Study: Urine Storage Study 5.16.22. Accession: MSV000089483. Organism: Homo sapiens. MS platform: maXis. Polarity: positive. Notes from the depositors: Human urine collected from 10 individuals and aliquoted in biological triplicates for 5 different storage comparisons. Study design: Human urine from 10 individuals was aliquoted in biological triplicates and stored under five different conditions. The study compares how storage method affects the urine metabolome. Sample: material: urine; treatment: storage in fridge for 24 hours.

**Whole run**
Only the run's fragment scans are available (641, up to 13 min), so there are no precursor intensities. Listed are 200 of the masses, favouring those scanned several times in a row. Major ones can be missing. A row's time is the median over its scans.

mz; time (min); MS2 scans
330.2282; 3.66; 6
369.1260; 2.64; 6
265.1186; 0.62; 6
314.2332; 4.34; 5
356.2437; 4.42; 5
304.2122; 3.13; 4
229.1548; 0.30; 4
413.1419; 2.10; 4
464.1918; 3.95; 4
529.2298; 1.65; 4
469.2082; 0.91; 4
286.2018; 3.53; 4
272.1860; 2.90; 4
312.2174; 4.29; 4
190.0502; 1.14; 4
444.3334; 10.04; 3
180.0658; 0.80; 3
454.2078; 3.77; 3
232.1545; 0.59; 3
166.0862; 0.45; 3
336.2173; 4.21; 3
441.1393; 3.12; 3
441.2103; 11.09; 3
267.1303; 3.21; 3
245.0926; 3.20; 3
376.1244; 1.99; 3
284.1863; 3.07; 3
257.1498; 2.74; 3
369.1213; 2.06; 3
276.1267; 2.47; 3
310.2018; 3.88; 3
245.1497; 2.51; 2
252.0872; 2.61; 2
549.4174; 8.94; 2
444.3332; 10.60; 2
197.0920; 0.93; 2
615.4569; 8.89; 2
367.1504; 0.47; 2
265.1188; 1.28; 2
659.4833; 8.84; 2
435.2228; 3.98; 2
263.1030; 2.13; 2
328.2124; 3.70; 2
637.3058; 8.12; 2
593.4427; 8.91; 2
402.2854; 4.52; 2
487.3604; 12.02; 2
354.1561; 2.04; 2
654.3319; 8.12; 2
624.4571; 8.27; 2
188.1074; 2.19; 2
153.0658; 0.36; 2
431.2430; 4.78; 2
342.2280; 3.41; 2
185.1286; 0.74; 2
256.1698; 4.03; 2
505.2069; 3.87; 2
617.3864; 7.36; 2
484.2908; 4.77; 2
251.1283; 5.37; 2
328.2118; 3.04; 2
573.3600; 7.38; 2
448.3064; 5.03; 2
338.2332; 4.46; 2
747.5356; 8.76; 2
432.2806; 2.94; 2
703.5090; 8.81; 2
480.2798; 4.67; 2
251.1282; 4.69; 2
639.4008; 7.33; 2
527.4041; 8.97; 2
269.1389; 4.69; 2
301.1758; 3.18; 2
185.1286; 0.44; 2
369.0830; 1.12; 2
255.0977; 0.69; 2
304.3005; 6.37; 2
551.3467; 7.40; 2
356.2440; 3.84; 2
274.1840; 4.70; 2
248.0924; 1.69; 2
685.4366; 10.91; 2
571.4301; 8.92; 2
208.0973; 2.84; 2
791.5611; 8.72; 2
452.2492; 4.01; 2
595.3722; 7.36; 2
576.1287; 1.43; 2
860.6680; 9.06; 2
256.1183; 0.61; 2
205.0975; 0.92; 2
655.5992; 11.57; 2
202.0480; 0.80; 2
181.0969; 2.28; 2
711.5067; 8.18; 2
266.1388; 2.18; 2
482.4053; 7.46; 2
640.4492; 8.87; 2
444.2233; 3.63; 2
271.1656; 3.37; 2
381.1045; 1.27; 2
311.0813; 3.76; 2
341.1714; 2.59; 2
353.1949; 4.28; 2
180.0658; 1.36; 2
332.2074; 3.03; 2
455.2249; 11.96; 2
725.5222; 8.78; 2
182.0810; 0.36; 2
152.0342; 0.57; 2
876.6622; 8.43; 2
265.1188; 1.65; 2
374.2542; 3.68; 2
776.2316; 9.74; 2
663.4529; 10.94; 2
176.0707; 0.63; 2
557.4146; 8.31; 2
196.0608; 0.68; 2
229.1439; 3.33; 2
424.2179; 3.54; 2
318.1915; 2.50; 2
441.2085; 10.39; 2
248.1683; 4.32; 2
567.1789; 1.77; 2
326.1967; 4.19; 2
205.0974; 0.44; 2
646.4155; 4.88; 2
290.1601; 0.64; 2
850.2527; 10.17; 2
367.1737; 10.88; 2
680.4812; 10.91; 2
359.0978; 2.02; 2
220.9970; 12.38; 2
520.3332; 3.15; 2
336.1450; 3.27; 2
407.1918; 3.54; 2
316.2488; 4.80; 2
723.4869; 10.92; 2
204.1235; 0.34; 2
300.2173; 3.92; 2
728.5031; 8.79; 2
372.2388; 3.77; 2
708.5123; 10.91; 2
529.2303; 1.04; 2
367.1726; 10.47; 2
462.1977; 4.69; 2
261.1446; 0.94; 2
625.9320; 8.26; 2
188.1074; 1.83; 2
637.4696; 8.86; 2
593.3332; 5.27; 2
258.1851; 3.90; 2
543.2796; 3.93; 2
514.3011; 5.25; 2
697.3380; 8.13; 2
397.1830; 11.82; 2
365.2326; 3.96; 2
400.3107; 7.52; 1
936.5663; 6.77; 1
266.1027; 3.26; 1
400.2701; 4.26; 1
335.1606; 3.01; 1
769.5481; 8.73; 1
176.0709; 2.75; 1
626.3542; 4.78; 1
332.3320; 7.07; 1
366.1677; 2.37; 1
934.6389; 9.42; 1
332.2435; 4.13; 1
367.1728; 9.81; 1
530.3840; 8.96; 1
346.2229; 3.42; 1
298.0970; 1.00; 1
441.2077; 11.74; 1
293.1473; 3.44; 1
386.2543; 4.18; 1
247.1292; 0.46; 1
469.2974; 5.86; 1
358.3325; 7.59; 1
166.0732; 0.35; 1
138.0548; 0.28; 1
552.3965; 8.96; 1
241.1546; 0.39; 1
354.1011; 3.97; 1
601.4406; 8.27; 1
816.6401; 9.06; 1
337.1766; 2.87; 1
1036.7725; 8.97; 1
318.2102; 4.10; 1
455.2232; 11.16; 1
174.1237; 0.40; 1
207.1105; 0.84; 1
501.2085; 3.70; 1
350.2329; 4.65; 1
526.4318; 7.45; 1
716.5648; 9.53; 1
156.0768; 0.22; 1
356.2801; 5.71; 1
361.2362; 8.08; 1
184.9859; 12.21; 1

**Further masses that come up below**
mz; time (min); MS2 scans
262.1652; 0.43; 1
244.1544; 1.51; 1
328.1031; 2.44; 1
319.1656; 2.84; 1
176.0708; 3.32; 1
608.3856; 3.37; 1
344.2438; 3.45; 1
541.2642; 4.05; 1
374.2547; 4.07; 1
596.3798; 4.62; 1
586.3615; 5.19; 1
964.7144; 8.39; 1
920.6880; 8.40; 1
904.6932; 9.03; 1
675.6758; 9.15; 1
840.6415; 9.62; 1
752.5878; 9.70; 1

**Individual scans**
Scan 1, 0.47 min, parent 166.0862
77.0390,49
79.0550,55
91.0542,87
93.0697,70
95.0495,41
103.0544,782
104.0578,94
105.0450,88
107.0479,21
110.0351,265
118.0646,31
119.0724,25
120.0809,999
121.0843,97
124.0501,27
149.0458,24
Formula C9H11NO2, ion [M+H]+. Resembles Phenylalanine (NC(Cc1ccccc1)C(=O)O) but not peak for peak; possibly an isomer.
Assigned peaks:
79.0550 C6H7+
91.0542 C7H7+
93.0697 C7H9+
95.0495 C6H7O+
103.0544 C8H7+
118.0646 C8H8N+
120.0809 C8H10N+

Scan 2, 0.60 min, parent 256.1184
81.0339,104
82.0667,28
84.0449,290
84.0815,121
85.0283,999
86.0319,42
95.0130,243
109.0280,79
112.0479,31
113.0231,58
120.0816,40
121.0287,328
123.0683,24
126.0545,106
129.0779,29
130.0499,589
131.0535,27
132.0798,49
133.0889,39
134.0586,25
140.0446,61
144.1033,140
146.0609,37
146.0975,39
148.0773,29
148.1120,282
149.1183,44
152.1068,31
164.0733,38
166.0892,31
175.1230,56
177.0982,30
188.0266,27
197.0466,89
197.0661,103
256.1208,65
Tentatively 2-furoylcarnitine, C[N+](C)(C)CC(CC(=O)[O-])OC(=O)c1ccco1 (C12H17NO5, [M+H]+). Estimated probability 0.54.
Candidates for C12H17NO5 [M+H]+, with the chance of each:
2-furoylcarnitine, C[N+](C)(C)CC(CC(=O)[O-])OC(=O)c1ccco1: 0.54
not listed: 0.46
Assigned peaks:
81.0339 C5H5O+
84.0449 C4H6NO+
84.0815 C5H10N+
85.0283 C4H5O2+
95.0130 C5H3O2+
109.0280 C6H5O2+
113.0231 C5H5O3+
120.0816 C8H10N+
121.0287 C7H5O2+
126.0545 C6H8NO2+
130.0499 C5H8NO3+
148.1120 C10H14N+
256.1208 precursor

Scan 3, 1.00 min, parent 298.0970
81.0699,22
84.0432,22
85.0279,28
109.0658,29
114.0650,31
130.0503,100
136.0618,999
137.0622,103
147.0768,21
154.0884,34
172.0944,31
Tentatively 5'-methylthioadenosine, CSCC1OC(n2cnc3c(N)ncnc32)C(O)C1O or a related isomer (C11H15N5O3S, [M+H]+). Estimated probability 0.62.
Candidates for C11H15N5O3S [M+H]+, with the chance of each:
5'-methylthioadenosine, CSCC1OC(n2cnc3c(N)ncnc32)C(O)C1O: 0.23
CCSC1OC(n2cnc3c(N)ncnc32)C(O)C1O (in silico): 0.03
not listed: 0.74
Assigned peaks:
130.0503 C5H8NO3+
136.0618 C5H6N5+

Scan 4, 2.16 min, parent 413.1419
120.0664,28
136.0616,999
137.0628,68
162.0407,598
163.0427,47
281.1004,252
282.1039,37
Level 2: N6-Threonylcarbamoyladenosine | C15H20N6O8 | [M+H]+ | CC(O)C(NC(=O)Nc1ncnc2c1ncn2C1OC(CO)C(O)C1O)C(=O)O.
Assigned peaks:
120.0664 C4H10NO3+ (*NC(C(=O)O)C(C)O)
281.1004 C10H13N6O4+ (*n1cnc2c(NC(=O)NC(C(=O)O)C(C)O)ncnc21)

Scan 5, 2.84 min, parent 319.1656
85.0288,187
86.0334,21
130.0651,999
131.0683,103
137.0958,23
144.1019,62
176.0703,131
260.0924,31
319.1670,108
Tentatively C[N+](C)(C)CC(CC(=O)[O-])OC(=O)Cc1c[nH]c2ccccc12 (C17H22N2O4, [M+H]+). Estimated probability 0.64.
Candidates for C17H22N2O4 [M+H]+, with the chance of each:
C[N+](C)(C)CC(CC(=O)[O-])OC(=O)Cc1c[nH]c2ccccc12: 0.64
not listed: 0.36
Assigned peaks:
85.0288 C4H5O2+
130.0651 C9H8N+
144.1019 C7H14NO2+
176.0703 C10H10NO2+
319.1670 precursor

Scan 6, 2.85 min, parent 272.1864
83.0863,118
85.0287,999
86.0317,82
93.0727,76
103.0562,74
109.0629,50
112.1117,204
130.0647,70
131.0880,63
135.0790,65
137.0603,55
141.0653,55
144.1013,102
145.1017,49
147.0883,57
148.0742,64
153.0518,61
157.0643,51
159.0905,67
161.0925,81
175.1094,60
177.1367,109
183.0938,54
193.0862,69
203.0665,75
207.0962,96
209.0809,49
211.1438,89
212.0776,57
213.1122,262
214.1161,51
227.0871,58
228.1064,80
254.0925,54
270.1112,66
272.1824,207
Level 3: CAR 7:1 | C14H25NO4 | [M+H]+.
Assigned peaks:
83.0863 C6H11+
85.0287 C4H5O2+
112.1117 C7H14N+
130.0647 C9H8N+
137.0603 C8H9O2+
144.1013 C7H14NO2+
213.1122 C11H17O4+

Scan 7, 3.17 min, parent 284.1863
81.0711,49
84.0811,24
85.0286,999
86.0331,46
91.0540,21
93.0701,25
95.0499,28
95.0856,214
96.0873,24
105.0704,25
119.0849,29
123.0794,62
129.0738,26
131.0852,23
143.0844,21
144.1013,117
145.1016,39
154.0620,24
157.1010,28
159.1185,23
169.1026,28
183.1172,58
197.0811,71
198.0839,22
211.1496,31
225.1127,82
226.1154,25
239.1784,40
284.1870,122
acylcarnitine; CAR 8:2; C15H25NO4; [M+H]+. Double-bond position and branching are not determined.
Assigned peaks:
85.0286 C4H5O2+
95.0856 C7H11+
144.1013 C7H14NO2+
183.1172 C14H15+
197.0811 C10H13O4+
225.1127 C12H17O4+
284.1870 precursor

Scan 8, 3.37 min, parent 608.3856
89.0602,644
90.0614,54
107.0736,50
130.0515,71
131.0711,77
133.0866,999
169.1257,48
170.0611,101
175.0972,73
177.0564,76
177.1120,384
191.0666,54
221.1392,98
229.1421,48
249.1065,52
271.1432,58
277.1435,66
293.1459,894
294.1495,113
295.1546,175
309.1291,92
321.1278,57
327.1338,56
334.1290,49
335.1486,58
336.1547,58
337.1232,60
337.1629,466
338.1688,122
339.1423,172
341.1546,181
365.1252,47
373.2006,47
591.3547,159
[M+NH4]+ of C26H54O14, probably HO-PEG13-OH, OCCOCCOCCOCCOCCOCCOCCOCCOCCOCCOCCOCCOCCO. Estimated probability 0.87.
Candidates for C26H54O14 [M+NH4]+, with the chance of each:
HO-PEG13-OH, OCCOCCOCCOCCOCCOCCOCCOCCOCCOCCOCCOCCOCCO: 0.87
not listed: 0.13
Assigned peaks:
89.0602 C4H9O2+ (*CCOCCO)
131.0711 C6H11O3+
133.0866 C6H13O3+ (*CCOCCOCCO)
170.0611 C11H8NO+
175.0972 C8H15O4+
177.1120 C8H17O4+ (*CCOCCOCCOCCO)
221.1392 C10H21O5+ (*CCOCCOCCOCCOCCO)
277.1435 C16H21O4+
295.1546 C16H23O5+

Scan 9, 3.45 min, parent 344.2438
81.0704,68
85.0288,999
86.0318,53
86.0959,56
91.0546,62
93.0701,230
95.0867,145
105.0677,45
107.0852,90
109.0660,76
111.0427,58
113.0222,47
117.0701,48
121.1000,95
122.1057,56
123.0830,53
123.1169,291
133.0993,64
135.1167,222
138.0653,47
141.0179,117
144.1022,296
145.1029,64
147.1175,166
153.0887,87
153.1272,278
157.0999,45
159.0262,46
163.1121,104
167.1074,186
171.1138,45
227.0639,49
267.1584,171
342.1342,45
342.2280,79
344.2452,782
Lipid: CAR 11:1;O (C18H33NO5, [M+H]+).
Assigned peaks:
81.0704 C6H9+
85.0288 C4H5O2+
86.0959 C5H12N+
91.0546 C7H7+
93.0701 C7H9+
107.0852 C8H11+
117.0701 C9H9+
123.1169 C9H15+
135.1167 C10H15+
141.0179 C6H5O4+
144.1022 C7H14NO2+
147.1175 C11H15+
153.1272 C10H17O+
163.1121 C11H15O+
167.1074 C10H15O2+
267.1584 C15H23O4+
344.2452 precursor

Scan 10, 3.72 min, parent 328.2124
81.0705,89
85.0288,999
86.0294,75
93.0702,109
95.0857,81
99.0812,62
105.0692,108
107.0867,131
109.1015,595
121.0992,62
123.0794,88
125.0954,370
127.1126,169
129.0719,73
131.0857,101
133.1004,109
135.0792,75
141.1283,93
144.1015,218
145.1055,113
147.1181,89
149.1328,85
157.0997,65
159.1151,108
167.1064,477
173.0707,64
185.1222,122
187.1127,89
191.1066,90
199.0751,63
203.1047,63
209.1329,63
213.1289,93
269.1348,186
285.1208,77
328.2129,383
acylcarnitine; CAR 10:2;O; C17H29NO5; [M+H]+. The places of the oxygens and of any double bond are not determined.
Assigned peaks:
81.0705 C6H9+
85.0288 C4H5O2+
93.0702 C7H9+
95.0857 C7H11+
99.0812 C6H11O+
105.0692 C8H9+
109.1015 C8H13+
125.0954 C8H13O+
127.1126 C8H15O+
131.0857 C10H11+
133.1004 C10H13+
141.1283 C9H17O+
144.1015 C7H14NO2+
149.1328 C11H17+
167.1064 C10H15O2+
209.1329 C16H17+
328.2129 precursor

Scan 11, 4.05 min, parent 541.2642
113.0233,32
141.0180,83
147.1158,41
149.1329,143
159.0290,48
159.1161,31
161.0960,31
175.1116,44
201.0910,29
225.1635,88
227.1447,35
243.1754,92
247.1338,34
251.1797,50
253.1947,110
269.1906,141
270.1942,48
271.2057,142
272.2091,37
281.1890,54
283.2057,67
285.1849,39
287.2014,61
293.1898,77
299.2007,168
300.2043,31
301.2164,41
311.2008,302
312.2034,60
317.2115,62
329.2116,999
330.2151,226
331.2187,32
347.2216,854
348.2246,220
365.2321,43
Tentatively CC12CCC(OC3OC(C(=O)O)C(O)C(O)C3O)CC1CCC1C2C(=O)CC2(C)C1CCC2(O)C(=O)CO or a related isomer (C27H40O11, [M+H]+). Estimated probability 0.52.
Candidates for C27H40O11 [M+H]+, with the chance of each:
CC12CCC(OC3OC(C(=O)O)C(O)C(O)C3O)CC1CCC1C2C(=O)CC2(C)C1CCC2(O)C(=O)CO: 0.33
CC12CCC(O)CC1CCC1C2C(=O)CC2(C)C1CCC2(O)C(=O)COC1OC(C(=O)O)C(O)C(O)C1O: 0.23
not listed: 0.44
Assigned peaks:
141.0180 C6H5O4+
149.1329 C11H17+
159.0290 C6H7O5+
175.1116 C12H15O+
225.1635 C17H21+
243.1754 C17H23O+
251.1797 C19H23+
253.1947 C19H25+
269.1906 C19H25O+
271.2057 C19H27O+
283.2057 C20H27O+
287.2014 C19H27O2+
293.1898 C21H25O+
299.2007 C20H27O2+
301.2164 C20H29O2+
311.2008 C21H27O2+
317.2115 C20H29O3+
329.2116 C21H29O3+
347.2216 C21H31O4+
365.2321 C21H33O5+

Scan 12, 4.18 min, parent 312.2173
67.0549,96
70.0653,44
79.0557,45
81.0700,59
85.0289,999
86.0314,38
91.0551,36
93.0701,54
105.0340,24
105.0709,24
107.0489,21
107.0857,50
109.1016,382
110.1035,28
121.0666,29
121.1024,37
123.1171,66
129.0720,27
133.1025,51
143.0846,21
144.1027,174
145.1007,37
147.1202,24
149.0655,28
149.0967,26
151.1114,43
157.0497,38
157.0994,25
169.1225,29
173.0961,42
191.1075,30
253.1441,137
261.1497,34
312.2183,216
[M+H]+ of CAR 10:2, C17H29NO4 (rule-based lipid annotation). The chain is known only by its carbons and double bonds.
Assigned peaks:
67.0549 C5H7+
70.0653 C4H8N+
81.0700 C6H9+
85.0289 C4H5O2+
93.0701 C7H9+
107.0857 C8H11+
109.1016 C8H13+
123.1171 C9H15+
144.1027 C7H14NO2+
151.1114 C10H15O+
253.1441 C14H21O4+
312.2183 precursor

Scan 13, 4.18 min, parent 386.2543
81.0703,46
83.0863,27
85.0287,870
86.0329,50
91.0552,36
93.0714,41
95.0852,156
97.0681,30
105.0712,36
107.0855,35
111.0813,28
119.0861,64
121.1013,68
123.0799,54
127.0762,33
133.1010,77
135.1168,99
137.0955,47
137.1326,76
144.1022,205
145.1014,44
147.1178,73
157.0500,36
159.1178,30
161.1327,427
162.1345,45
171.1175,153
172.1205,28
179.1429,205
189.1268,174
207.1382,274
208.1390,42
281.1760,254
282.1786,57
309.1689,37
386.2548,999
Fragments are those of a acylcarnitine. Mass fits CAR 13:2;O2, C20H35NO6, as [M+H]+.
Assigned peaks:
81.0703 C6H9+
85.0287 C4H5O2+
91.0552 C7H7+
95.0852 C7H11+
119.0861 C9H11+
121.1013 C9H13+
123.0799 C8H11O+
133.1010 C10H13+
135.1168 C10H15+
137.0955 C9H13O+
137.1326 C10H17+
144.1022 C7H14NO2+
145.1014 C11H13+
147.1178 C11H15+
157.0500 C7H9O4+
161.1327 C12H17+
171.1175 C13H15+
179.1429 C12H19O+
189.1268 C13H17O+
207.1382 C13H19O2+
281.1760 C16H25O4+
309.1689 C17H25O5+
386.2548 precursor

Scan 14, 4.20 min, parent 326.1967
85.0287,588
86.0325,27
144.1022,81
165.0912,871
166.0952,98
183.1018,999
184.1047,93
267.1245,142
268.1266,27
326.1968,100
CAR 10:3;O, C17H27NO5, [M+H]+; acylcarnitine by its class-specific fragments.
Assigned peaks:
85.0287 C4H5O2+
144.1022 C7H14NO2+
165.0912 C10H13O2+
183.1018 C10H15O3+
326.1968 precursor

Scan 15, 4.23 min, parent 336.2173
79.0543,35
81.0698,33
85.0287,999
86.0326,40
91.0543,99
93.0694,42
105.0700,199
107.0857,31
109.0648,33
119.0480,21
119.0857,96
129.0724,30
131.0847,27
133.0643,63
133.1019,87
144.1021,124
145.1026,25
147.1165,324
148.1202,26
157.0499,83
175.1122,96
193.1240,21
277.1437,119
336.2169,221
A weak lead: CAR 12:4, C19H29NO4, [M+H]+. Estimated probability 0.63.
Assigned peaks:
85.0287 C4H5O2+
91.0543 C7H7+
93.0694 C7H9+
105.0700 C8H9+
119.0857 C9H11+
133.0643 C9H9O+
133.1019 C10H13+
144.1021 C7H14NO2+
147.1165 C11H15+
157.0499 C7H9O4+
175.1122 C12H15O+
277.1437 C16H21O4+
336.2169 precursor

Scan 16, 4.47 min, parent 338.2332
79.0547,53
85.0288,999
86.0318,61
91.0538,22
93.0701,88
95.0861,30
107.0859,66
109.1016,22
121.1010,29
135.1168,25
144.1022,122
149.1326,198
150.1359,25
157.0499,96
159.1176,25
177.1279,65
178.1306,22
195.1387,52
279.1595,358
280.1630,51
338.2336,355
Level 3: CAR 12:3 | C19H31NO4 | [M+H]+. Double-bond position and branching are not determined.
Assigned peaks:
79.0547 C6H7+
85.0288 C4H5O2+
93.0701 C7H9+
107.0859 C8H11+
144.1022 C7H14NO2+
149.1326 C11H17+
157.0499 C7H9O4+
177.1279 C12H17O+
195.1387 C12H19O2+
279.1595 C16H23O4+
338.2336 precursor

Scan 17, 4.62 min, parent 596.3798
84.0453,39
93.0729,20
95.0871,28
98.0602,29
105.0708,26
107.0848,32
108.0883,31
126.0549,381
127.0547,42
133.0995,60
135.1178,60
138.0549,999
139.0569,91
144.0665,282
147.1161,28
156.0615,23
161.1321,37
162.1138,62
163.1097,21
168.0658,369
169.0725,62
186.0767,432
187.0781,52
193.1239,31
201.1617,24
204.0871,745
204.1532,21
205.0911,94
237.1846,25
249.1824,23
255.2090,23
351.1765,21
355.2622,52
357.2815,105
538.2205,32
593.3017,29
Tentatively CC(=O)NC1C(OC2CC3C4CCC(C(C)CCC(=O)O)C4(C)CCC3C3(C)CCC(O)CC23)OC(CO)C(O)C1O or a related isomer (C32H53NO9, [M+H]+). Estimated probability 0.52.
Candidates for C32H53NO9 [M+H]+, with the chance of each:
CC(=O)NC1C(OC2CC3C4CCC(C(C)CCC(=O)O)C4(C)CCC3C3(C)CCC(O)CC23)OC(CO)C(O)C1O: 0.11
CC(=O)NC1C(OC2CCC3(C)C(C2)CC(O)C2C3CCC3(C)C(C(C)CCC(=O)O)CCC23)OC(CO)C(O)C1O: 0.08
CC(=O)NC1C(OC2CC3CC(O)CCC3(C)C3CCC4(C)C(C(C)CCC(=O)O)CCC4C23)OC(CO)C(O)C1O: 0.05
CC(=O)NC1C(OC2CCC3(C)C(CCC4C3CC(O)C3(C)C(C(C)CCC(=O)O)CCC43)C2)OC(CO)C(O)C1O: 0.05
CC(=O)NC1C(OC2CCC3(C)C(C2)C(O)CC2C4CCC(C(C)CCC(=O)O)C4(C)CCC23)OC(CO)C(O)C1O: 0.04
not listed: 0.67
Assigned peaks:
126.0549 C6H8NO2+
127.0547 C10H7+
135.1178 C10H15+
138.0549 C7H8NO2+
144.0665 C6H10NO3+
168.0658 C8H10NO3+
186.0767 C8H12NO4+
204.0871 C8H14NO5+
355.2622 C24H35O2+

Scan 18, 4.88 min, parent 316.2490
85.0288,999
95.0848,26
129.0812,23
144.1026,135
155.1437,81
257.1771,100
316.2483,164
CAR 10:0, C17H33NO4, [M+H]+ (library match). Branching and the place of the chain on the backbone are not determined.
Assigned peaks:
85.0288 C4H5O2+
95.0848 C7H11+
144.1026 C7H14NO2+
155.1437 C10H19O+
316.2483 precursor

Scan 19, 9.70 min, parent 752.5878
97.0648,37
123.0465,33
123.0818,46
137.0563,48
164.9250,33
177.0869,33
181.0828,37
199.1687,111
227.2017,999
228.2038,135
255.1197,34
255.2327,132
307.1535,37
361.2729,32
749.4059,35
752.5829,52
Tentatively CCCCCCCCCCCC(=O)OCCOCCOCCOCCOCCOCCOCCOCCOC(=O)CCCCCCCCCCC or a related isomer (C40H78O11, [M+NH4]+). Estimated probability 0.65.
Assigned peaks:
199.1687 C12H23O2+
227.2017 C14H27O2+
255.2327 C16H31O2+
752.5829 precursor

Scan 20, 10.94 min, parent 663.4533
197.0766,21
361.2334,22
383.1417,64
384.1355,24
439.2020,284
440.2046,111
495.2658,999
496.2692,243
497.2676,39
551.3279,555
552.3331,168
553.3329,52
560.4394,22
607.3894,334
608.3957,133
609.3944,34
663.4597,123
C42H63O4P, seen as [M+H]+. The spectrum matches Tris(2,4-di-tert-butylphenyl)phosphate, CC(C)(C)c1ccc(OP(=O)(Oc2ccc(C(C)(C)C)cc2C(C)(C)C)Oc2ccc(C(C)(C)C)cc2C(C)(C)C)c(C(C)(C)C)c1 (MSI level 2).
Assigned peaks:
383.1417 C22H24O4P+
439.2020 C26H32O4P+
495.2658 C30H40O4P+
551.3279 C34H48O4P+
607.3894 C38H56O4P+
663.4597 precursor

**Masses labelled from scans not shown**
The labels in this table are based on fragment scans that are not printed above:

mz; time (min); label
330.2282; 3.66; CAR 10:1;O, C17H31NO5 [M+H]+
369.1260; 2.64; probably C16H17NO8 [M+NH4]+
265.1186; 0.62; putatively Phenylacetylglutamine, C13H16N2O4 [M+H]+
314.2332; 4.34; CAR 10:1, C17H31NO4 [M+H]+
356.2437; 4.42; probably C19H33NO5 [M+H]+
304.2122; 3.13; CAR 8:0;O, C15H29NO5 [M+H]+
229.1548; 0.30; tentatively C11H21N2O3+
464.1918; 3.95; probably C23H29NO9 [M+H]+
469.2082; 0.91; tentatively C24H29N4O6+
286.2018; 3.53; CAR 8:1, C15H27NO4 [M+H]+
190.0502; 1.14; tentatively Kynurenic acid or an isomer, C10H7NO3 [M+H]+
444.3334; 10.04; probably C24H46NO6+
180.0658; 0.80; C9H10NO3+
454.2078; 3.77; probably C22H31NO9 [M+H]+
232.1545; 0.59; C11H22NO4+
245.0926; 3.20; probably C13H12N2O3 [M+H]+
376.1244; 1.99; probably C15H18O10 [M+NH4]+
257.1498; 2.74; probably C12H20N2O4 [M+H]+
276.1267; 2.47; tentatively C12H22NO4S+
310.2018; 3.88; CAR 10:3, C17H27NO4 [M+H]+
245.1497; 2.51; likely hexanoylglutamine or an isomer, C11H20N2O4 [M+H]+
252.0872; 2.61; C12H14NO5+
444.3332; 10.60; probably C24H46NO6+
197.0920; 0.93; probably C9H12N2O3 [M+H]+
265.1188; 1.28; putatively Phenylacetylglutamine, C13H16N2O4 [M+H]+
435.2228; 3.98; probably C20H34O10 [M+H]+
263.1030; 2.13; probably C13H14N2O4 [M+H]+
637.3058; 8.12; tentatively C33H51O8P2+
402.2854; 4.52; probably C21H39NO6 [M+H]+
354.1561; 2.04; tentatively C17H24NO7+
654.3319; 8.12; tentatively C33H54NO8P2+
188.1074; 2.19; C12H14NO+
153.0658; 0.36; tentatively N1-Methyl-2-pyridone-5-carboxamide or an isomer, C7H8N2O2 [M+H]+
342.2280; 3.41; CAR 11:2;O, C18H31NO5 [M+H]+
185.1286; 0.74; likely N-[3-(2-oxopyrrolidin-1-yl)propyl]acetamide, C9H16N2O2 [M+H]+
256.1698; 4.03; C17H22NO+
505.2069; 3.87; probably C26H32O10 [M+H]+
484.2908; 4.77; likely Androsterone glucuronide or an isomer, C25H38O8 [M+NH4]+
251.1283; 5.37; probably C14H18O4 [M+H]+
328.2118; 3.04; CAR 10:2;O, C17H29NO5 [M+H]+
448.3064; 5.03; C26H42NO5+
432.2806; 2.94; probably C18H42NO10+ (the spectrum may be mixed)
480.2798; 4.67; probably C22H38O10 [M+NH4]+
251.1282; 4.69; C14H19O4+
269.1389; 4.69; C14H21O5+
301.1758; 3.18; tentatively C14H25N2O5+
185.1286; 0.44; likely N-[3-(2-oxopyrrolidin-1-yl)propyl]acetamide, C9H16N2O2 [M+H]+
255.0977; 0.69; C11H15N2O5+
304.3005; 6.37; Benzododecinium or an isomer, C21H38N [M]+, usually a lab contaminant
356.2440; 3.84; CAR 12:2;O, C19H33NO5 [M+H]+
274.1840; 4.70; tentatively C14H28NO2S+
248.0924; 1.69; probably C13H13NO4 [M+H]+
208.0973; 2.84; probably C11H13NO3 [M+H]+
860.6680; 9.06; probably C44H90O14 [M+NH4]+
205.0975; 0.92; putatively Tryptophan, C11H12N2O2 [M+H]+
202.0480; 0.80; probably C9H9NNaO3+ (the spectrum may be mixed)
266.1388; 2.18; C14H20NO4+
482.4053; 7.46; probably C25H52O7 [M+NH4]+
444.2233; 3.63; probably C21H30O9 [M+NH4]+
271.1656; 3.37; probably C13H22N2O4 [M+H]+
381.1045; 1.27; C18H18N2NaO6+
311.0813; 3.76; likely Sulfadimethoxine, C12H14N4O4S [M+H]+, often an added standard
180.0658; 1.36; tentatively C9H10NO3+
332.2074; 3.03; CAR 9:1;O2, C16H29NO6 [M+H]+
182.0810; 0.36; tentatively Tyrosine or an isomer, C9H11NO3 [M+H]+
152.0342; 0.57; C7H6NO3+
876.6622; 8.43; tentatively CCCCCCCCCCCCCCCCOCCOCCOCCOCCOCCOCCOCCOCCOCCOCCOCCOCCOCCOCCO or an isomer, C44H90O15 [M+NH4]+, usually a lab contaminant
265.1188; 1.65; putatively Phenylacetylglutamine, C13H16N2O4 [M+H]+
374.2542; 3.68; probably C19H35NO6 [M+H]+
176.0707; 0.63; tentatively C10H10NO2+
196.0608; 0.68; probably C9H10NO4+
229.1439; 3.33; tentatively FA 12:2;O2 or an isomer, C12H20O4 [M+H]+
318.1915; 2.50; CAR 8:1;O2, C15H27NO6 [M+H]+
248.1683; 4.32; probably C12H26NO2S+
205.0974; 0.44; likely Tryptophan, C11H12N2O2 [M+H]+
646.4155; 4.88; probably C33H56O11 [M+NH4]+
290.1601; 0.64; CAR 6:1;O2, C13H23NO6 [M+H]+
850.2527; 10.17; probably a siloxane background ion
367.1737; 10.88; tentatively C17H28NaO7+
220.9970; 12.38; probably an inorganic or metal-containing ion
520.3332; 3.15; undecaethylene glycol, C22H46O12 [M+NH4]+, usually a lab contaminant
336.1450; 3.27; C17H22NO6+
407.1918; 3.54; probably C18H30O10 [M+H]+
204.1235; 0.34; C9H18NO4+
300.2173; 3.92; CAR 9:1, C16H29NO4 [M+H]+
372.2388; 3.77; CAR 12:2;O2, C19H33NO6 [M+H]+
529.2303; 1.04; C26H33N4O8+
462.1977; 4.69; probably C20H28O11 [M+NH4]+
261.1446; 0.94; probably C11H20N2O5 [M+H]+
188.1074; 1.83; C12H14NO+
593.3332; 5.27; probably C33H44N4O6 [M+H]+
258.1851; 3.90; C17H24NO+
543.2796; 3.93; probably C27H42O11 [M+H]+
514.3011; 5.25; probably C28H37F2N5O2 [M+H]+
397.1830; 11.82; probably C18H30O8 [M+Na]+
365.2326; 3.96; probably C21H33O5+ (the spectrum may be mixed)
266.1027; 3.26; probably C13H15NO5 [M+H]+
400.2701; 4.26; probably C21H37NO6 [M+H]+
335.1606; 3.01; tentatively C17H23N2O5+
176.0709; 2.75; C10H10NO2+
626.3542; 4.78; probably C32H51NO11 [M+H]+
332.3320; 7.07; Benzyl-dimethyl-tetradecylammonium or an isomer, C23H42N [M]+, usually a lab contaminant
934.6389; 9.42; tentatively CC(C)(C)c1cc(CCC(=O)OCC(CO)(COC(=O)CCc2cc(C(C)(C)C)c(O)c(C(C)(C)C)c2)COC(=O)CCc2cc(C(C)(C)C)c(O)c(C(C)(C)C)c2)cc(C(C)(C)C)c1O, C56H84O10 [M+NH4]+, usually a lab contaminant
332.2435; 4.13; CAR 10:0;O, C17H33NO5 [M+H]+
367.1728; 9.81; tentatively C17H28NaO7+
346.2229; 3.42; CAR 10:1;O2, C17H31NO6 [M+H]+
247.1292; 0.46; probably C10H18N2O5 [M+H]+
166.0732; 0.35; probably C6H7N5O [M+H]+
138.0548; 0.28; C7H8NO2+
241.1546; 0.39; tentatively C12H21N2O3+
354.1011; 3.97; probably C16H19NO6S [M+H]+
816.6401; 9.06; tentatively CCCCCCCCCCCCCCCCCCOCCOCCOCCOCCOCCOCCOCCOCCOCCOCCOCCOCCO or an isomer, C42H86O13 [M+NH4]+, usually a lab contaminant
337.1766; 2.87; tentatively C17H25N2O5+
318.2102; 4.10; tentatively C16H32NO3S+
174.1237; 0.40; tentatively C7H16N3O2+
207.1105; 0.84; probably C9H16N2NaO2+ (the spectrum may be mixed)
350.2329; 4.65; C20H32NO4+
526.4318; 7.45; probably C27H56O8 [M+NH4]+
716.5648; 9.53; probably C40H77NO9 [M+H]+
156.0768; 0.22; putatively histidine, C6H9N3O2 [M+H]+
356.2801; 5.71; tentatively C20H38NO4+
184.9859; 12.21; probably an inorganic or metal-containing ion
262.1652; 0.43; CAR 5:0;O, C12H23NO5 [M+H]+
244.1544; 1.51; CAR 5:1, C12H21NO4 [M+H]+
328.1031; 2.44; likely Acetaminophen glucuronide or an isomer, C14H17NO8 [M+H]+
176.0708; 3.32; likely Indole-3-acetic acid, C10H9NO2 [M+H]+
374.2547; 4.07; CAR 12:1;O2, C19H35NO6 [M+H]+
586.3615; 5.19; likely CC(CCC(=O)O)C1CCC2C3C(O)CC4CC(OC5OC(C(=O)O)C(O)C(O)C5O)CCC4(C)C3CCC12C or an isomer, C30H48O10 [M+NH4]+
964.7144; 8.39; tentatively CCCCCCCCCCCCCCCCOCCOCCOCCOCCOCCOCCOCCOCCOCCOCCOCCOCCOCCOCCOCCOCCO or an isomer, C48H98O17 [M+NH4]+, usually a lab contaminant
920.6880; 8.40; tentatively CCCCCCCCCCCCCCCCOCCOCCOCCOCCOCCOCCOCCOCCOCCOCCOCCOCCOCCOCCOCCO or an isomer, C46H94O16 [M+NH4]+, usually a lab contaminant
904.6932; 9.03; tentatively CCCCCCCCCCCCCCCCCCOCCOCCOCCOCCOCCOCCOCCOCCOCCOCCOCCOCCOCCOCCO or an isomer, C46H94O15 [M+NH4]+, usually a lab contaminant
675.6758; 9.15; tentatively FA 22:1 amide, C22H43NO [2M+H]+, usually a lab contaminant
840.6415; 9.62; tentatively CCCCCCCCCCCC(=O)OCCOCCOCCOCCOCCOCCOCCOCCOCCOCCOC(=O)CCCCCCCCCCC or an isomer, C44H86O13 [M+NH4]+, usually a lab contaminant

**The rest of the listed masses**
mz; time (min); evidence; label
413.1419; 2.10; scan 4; putatively N6-Threonylcarbamoyladenosine, C15H20N6O8 [M+H]+
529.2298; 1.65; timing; probably [2M+H]+ of the molecule that gives 265.1188 (putatively Phenylacetylglutamine)
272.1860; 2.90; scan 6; CAR 7:1, C14H25NO4 [M+H]+
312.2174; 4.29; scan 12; CAR 10:2, C17H29NO4 [M+H]+
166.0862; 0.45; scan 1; tentatively Phenylalanine or an isomer, C9H11NO2 [M+H]+
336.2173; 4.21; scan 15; tentatively CAR 12:4, C19H29NO4 [M+H]+
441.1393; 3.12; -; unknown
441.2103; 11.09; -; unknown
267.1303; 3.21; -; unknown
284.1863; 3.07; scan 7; CAR 8:2, C15H25NO4 [M+H]+
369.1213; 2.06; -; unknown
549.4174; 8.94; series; likely a PEG-type polymer or detergent, in a series 44.026 Da apart in neutral mass
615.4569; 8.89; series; likely a PEG-type polymer or detergent, in a series 44.026 Da apart in neutral mass
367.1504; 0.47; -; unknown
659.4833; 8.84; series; likely a PEG-type polymer or detergent, in a series 44.026 Da apart in neutral mass
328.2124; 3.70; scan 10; CAR 10:2;O, C17H29NO5 [M+H]+
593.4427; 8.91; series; likely a PEG-type polymer or detergent, in a series 44.026 Da apart in neutral mass
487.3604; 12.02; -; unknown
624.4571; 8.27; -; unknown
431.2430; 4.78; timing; probably [M+H-2H2O]+ of the molecule that gives 484.2908 (likely Androsterone glucuronide or an isomer)
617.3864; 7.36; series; likely a PEG-type polymer or detergent, in a series 44.026 Da apart in neutral mass
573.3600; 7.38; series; likely a PEG-type polymer or detergent, in a series 44.026 Da apart in neutral mass
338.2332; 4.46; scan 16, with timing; CAR 12:3, C19H31NO4 [M+H]+, though it may just be [M+H-H2O]+ of the molecule that gives 356.2437 (C19H33NO5)
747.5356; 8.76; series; likely a PEG-type polymer or detergent, in a series 44.026 Da apart in neutral mass
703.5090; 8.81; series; likely a PEG-type polymer or detergent, in a series 44.026 Da apart in neutral mass
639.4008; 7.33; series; likely a PEG-type polymer or detergent, in a series 44.026 Da apart in neutral mass
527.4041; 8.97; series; likely a PEG-type polymer or detergent, in a series 44.026 Da apart in neutral mass
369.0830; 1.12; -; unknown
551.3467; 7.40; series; likely a PEG-type polymer or detergent, in a series 44.026 Da apart in neutral mass
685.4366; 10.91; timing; probably [M+Na]+ of the molecule that gives 663.4529 (putatively Tris(2,4-di-tert-butylphenyl)phosphate), usually a lab contaminant
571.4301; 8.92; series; likely a PEG-type polymer or detergent, in a series 44.026 Da apart in neutral mass
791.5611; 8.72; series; likely a PEG-type polymer or detergent, in a series 44.026 Da apart in neutral mass
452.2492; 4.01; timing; probably [M+NH4]+ of the molecule that gives 435.2228 (C20H34O10)
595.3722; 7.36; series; likely a PEG-type polymer or detergent, in a series 44.026 Da apart in neutral mass
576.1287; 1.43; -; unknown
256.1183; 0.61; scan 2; tentatively 2-furoylcarnitine, C12H17NO5 [M+H]+
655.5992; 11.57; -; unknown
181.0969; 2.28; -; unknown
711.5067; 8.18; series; likely a PEG-type polymer or detergent, in a series 44.026 Da apart in neutral mass
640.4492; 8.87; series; likely a PEG-type polymer or detergent, in a series 44.026 Da apart in neutral mass
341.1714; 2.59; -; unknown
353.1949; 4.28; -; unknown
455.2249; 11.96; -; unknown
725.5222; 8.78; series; likely a PEG-type polymer or detergent, in a series 44.026 Da apart in neutral mass
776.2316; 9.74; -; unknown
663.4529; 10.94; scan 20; putatively Tris(2,4-di-tert-butylphenyl)phosphate, C42H63O4P [M+H]+, usually a lab contaminant
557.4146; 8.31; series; likely a PEG-type polymer or detergent, in a series 44.026 Da apart in neutral mass
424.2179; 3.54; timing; probably [M+NH4]+ of the molecule that gives 407.1918 (C18H30O10)
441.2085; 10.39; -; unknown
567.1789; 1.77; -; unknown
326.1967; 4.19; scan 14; CAR 10:3;O, C17H27NO5 [M+H]+
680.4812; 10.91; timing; probably [M+NH4]+ of the molecule that gives 663.4529 (putatively Tris(2,4-di-tert-butylphenyl)phosphate), usually a lab contaminant
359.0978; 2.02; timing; probably [M+H]+ of the molecule that gives 376.1244 (C15H18O10)
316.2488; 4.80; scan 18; putatively CAR 10:0, C17H33NO4 [M+H]+
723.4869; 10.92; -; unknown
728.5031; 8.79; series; likely a PEG-type polymer or detergent, in a series 44.026 Da apart in neutral mass
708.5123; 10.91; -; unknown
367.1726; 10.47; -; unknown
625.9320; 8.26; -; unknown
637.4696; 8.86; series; likely a PEG-type polymer or detergent, in a series 44.026 Da apart in neutral mass
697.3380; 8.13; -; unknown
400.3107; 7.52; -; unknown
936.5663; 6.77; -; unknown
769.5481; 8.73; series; likely a PEG-type polymer or detergent, in a series 44.026 Da apart in neutral mass
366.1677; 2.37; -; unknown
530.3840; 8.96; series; likely a PEG-type polymer or detergent, in a series 44.026 Da apart in neutral mass
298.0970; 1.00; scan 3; tentatively 5'-methylthioadenosine or an isomer, C11H15N5O3S [M+H]+
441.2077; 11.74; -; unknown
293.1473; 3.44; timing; probably [M+Na]+ of the molecule that gives 271.1656 (C13H22N2O4)
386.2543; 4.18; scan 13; CAR 13:2;O2, C20H35NO6 [M+H]+
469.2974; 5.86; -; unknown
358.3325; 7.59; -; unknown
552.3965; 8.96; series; likely a PEG-type polymer or detergent, in a series 44.026 Da apart in neutral mass
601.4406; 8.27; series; likely a PEG-type polymer or detergent, in a series 44.026 Da apart in neutral mass
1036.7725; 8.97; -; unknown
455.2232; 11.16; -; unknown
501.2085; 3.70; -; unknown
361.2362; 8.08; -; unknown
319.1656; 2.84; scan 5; tentatively C[N+](C)(C)CC(CC(=O)[O-])OC(=O)Cc1c[nH]c2ccccc12, C17H22N2O4 [M+H]+
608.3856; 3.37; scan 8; likely HO-PEG13-OH, C26H54O14 [M+NH4]+, usually a lab contaminant
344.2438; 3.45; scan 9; CAR 11:1;O, C18H33NO5 [M+H]+
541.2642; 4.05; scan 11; tentatively CC12CCC(OC3OC(C(=O)O)C(O)C(O)C3O)CC1CCC1C2C(=O)CC2(C)C1CCC2(O)C(=O)CO or an isomer, C27H40O11 [M+H]+
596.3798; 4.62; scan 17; tentatively CC(=O)NC1C(OC2CC3C4CCC(C(C)CCC(=O)O)C4(C)CCC3C3(C)CCC(O)CC23)OC(CO)C(O)C1O or an isomer, C32H53NO9 [M+H]+
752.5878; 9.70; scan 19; tentatively CCCCCCCCCCCC(=O)OCCOCCOCCOCCOCCOCCOCCOCCOC(=O)CCCCCCCCCCC or an isomer, C40H78O11 [M+NH4]+, usually a lab contaminant

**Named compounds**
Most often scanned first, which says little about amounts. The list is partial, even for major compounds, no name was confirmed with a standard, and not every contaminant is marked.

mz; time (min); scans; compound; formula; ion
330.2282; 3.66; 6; CAR 10:1;O; C17H31NO5; [M+H]+
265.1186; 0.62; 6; putatively Phenylacetylglutamine; C13H16N2O4; [M+H]+
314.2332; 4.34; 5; CAR 10:1; C17H31NO4; [M+H]+
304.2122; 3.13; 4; CAR 8:0;O; C15H29NO5; [M+H]+
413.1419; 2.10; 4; putatively N6-Threonylcarbamoyladenosine; C15H20N6O8; [M+H]+
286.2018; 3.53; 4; CAR 8:1; C15H27NO4; [M+H]+
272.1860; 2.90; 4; CAR 7:1; C14H25NO4; [M+H]+
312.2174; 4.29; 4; CAR 10:2; C17H29NO4; [M+H]+
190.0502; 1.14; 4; tentatively Kynurenic acid or an isomer; C10H7NO3; [M+H]+
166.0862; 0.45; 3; tentatively Phenylalanine or an isomer; C9H11NO2; [M+H]+
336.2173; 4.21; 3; tentatively CAR 12:4; C19H29NO4; [M+H]+
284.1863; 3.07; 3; CAR 8:2; C15H25NO4; [M+H]+
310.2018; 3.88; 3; CAR 10:3; C17H27NO4; [M+H]+
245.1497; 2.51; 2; likely hexanoylglutamine or an isomer; C11H20N2O4; [M+H]+
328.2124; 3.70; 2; CAR 10:2;O; C17H29NO5; [M+H]+
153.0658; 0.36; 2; tentatively N1-Methyl-2-pyridone-5-carboxamide or an isomer; C7H8N2O2; [M+H]+
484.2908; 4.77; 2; likely Androsterone glucuronide or an isomer; C25H38O8; [M+NH4]+
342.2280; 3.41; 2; CAR 11:2;O; C18H31NO5; [M+H]+
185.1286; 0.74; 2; likely N-[3-(2-oxopyrrolidin-1-yl)propyl]acetamide; C9H16N2O2; [M+H]+
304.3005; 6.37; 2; Benzododecinium or an isomer, usually a lab contaminant; C21H38N; [M]+
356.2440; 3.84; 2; CAR 12:2;O; C19H33NO5; [M+H]+
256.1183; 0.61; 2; tentatively 2-furoylcarnitine; C12H17NO5; [M+H]+
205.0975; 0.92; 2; putatively Tryptophan; C11H12N2O2; [M+H]+
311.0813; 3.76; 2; likely Sulfadimethoxine, often an added standard; C12H14N4O4S; [M+H]+
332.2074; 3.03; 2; CAR 9:1;O2; C16H29NO6; [M+H]+
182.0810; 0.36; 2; tentatively Tyrosine or an isomer; C9H11NO3; [M+H]+
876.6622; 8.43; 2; tentatively CCCCCCCCCCCCCCCCOCCOCCOCCOCCOCCOCCOCCOCCOCCOCCOCCOCCOCCOCCO or an isomer, usually a lab contaminant; C44H90O15; [M+NH4]+
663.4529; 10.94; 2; putatively Tris(2,4-di-tert-butylphenyl)phosphate, usually a lab contaminant; C42H63O4P; [M+H]+
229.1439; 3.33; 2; tentatively FA 12:2;O2 or an isomer; C12H20O4; [M+H]+
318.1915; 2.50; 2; CAR 8:1;O2; C15H27NO6; [M+H]+
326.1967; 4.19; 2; CAR 10:3;O; C17H27NO5; [M+H]+
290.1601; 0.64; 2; CAR 6:1;O2; C13H23NO6; [M+H]+
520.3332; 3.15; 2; undecaethylene glycol, usually a lab contaminant; C22H46O12; [M+NH4]+
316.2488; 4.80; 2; putatively CAR 10:0; C17H33NO4; [M+H]+
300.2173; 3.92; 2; CAR 9:1; C16H29NO4; [M+H]+
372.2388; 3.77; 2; CAR 12:2;O2; C19H33NO6; [M+H]+
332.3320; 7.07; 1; Benzyl-dimethyl-tetradecylammonium or an isomer, usually a lab contaminant; C23H42N; [M]+
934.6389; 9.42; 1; tentatively CC(C)(C)c1cc(CCC(=O)OCC(CO)(COC(=O)CCc2cc(C(C)(C)C)c(O)c(C(C)(C)C)c2)COC(=O)CCc2cc(C(C)(C)C)c(O)c(C(C)(C)C)c2)cc(C(C)(C)C)c1O, usually a lab contaminant; C56H84O10; [M+NH4]+
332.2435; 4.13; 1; CAR 10:0;O; C17H33NO5; [M+H]+
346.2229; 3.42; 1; CAR 10:1;O2; C17H31NO6; [M+H]+
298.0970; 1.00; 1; tentatively 5'-methylthioadenosine or an isomer; C11H15N5O3S; [M+H]+
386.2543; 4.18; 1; CAR 13:2;O2; C20H35NO6; [M+H]+
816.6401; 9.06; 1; tentatively CCCCCCCCCCCCCCCCCCOCCOCCOCCOCCOCCOCCOCCOCCOCCOCCOCCOCCO or an isomer, usually a lab contaminant; C42H86O13; [M+NH4]+
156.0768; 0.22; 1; putatively histidine; C6H9N3O2; [M+H]+
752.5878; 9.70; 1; tentatively CCCCCCCCCCCC(=O)OCCOCCOCCOCCOCCOCCOCCOCCOC(=O)CCCCCCCCCCC or an isomer, usually a lab contaminant; C40H78O11; [M+NH4]+
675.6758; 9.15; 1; tentatively FA 22:1 amide, usually a lab contaminant; C22H43NO; [2M+H]+
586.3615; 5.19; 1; likely CC(CCC(=O)O)C1CCC2C3C(O)CC4CC(OC5OC(C(=O)O)C(O)C(O)C5O)CCC4(C)C3CCC12C or an isomer; C30H48O10; [M+NH4]+
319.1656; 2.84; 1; tentatively C[N+](C)(C)CC(CC(=O)[O-])OC(=O)Cc1c[nH]c2ccccc12; C17H22N2O4; [M+H]+
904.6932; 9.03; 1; tentatively CCCCCCCCCCCCCCCCCCOCCOCCOCCOCCOCCOCCOCCOCCOCCOCCOCCOCCOCCOCCO or an isomer, usually a lab contaminant; C46H94O15; [M+NH4]+
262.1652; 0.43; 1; CAR 5:0;O; C12H23NO5; [M+H]+
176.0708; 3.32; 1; likely Indole-3-acetic acid; C10H9NO2; [M+H]+
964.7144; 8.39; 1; tentatively CCCCCCCCCCCCCCCCOCCOCCOCCOCCOCCOCCOCCOCCOCCOCCOCCOCCOCCOCCOCCOCCO or an isomer, usually a lab contaminant; C48H98O17; [M+NH4]+
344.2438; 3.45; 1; CAR 11:1;O; C18H33NO5; [M+H]+
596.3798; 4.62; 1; tentatively CC(=O)NC1C(OC2CC3C4CCC(C(C)CCC(=O)O)C4(C)CCC3C3(C)CCC(O)CC23)OC(CO)C(O)C1O or an isomer; C32H53NO9; [M+H]+
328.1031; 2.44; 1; likely Acetaminophen glucuronide or an isomer; C14H17NO8; [M+H]+
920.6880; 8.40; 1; tentatively CCCCCCCCCCCCCCCCOCCOCCOCCOCCOCCOCCOCCOCCOCCOCCOCCOCCOCCOCCOCCO or an isomer, usually a lab contaminant; C46H94O16; [M+NH4]+
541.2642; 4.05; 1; tentatively CC12CCC(OC3OC(C(=O)O)C(O)C(O)C3O)CC1CCC1C2C(=O)CC2(C)C1CCC2(O)C(=O)CO or an isomer; C27H40O11; [M+H]+
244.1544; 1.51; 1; CAR 5:1; C12H21NO4; [M+H]+
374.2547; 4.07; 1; CAR 12:1;O2; C19H35NO6; [M+H]+
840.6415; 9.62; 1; tentatively CCCCCCCCCCCC(=O)OCCOCCOCCOCCOCCOCCOCCOCCOCCOCCOC(=O)CCCCCCCCCCC or an isomer, usually a lab contaminant; C44H86O13; [M+NH4]+
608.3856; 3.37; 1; likely HO-PEG13-OH, usually a lab contaminant; C26H54O14; [M+NH4]+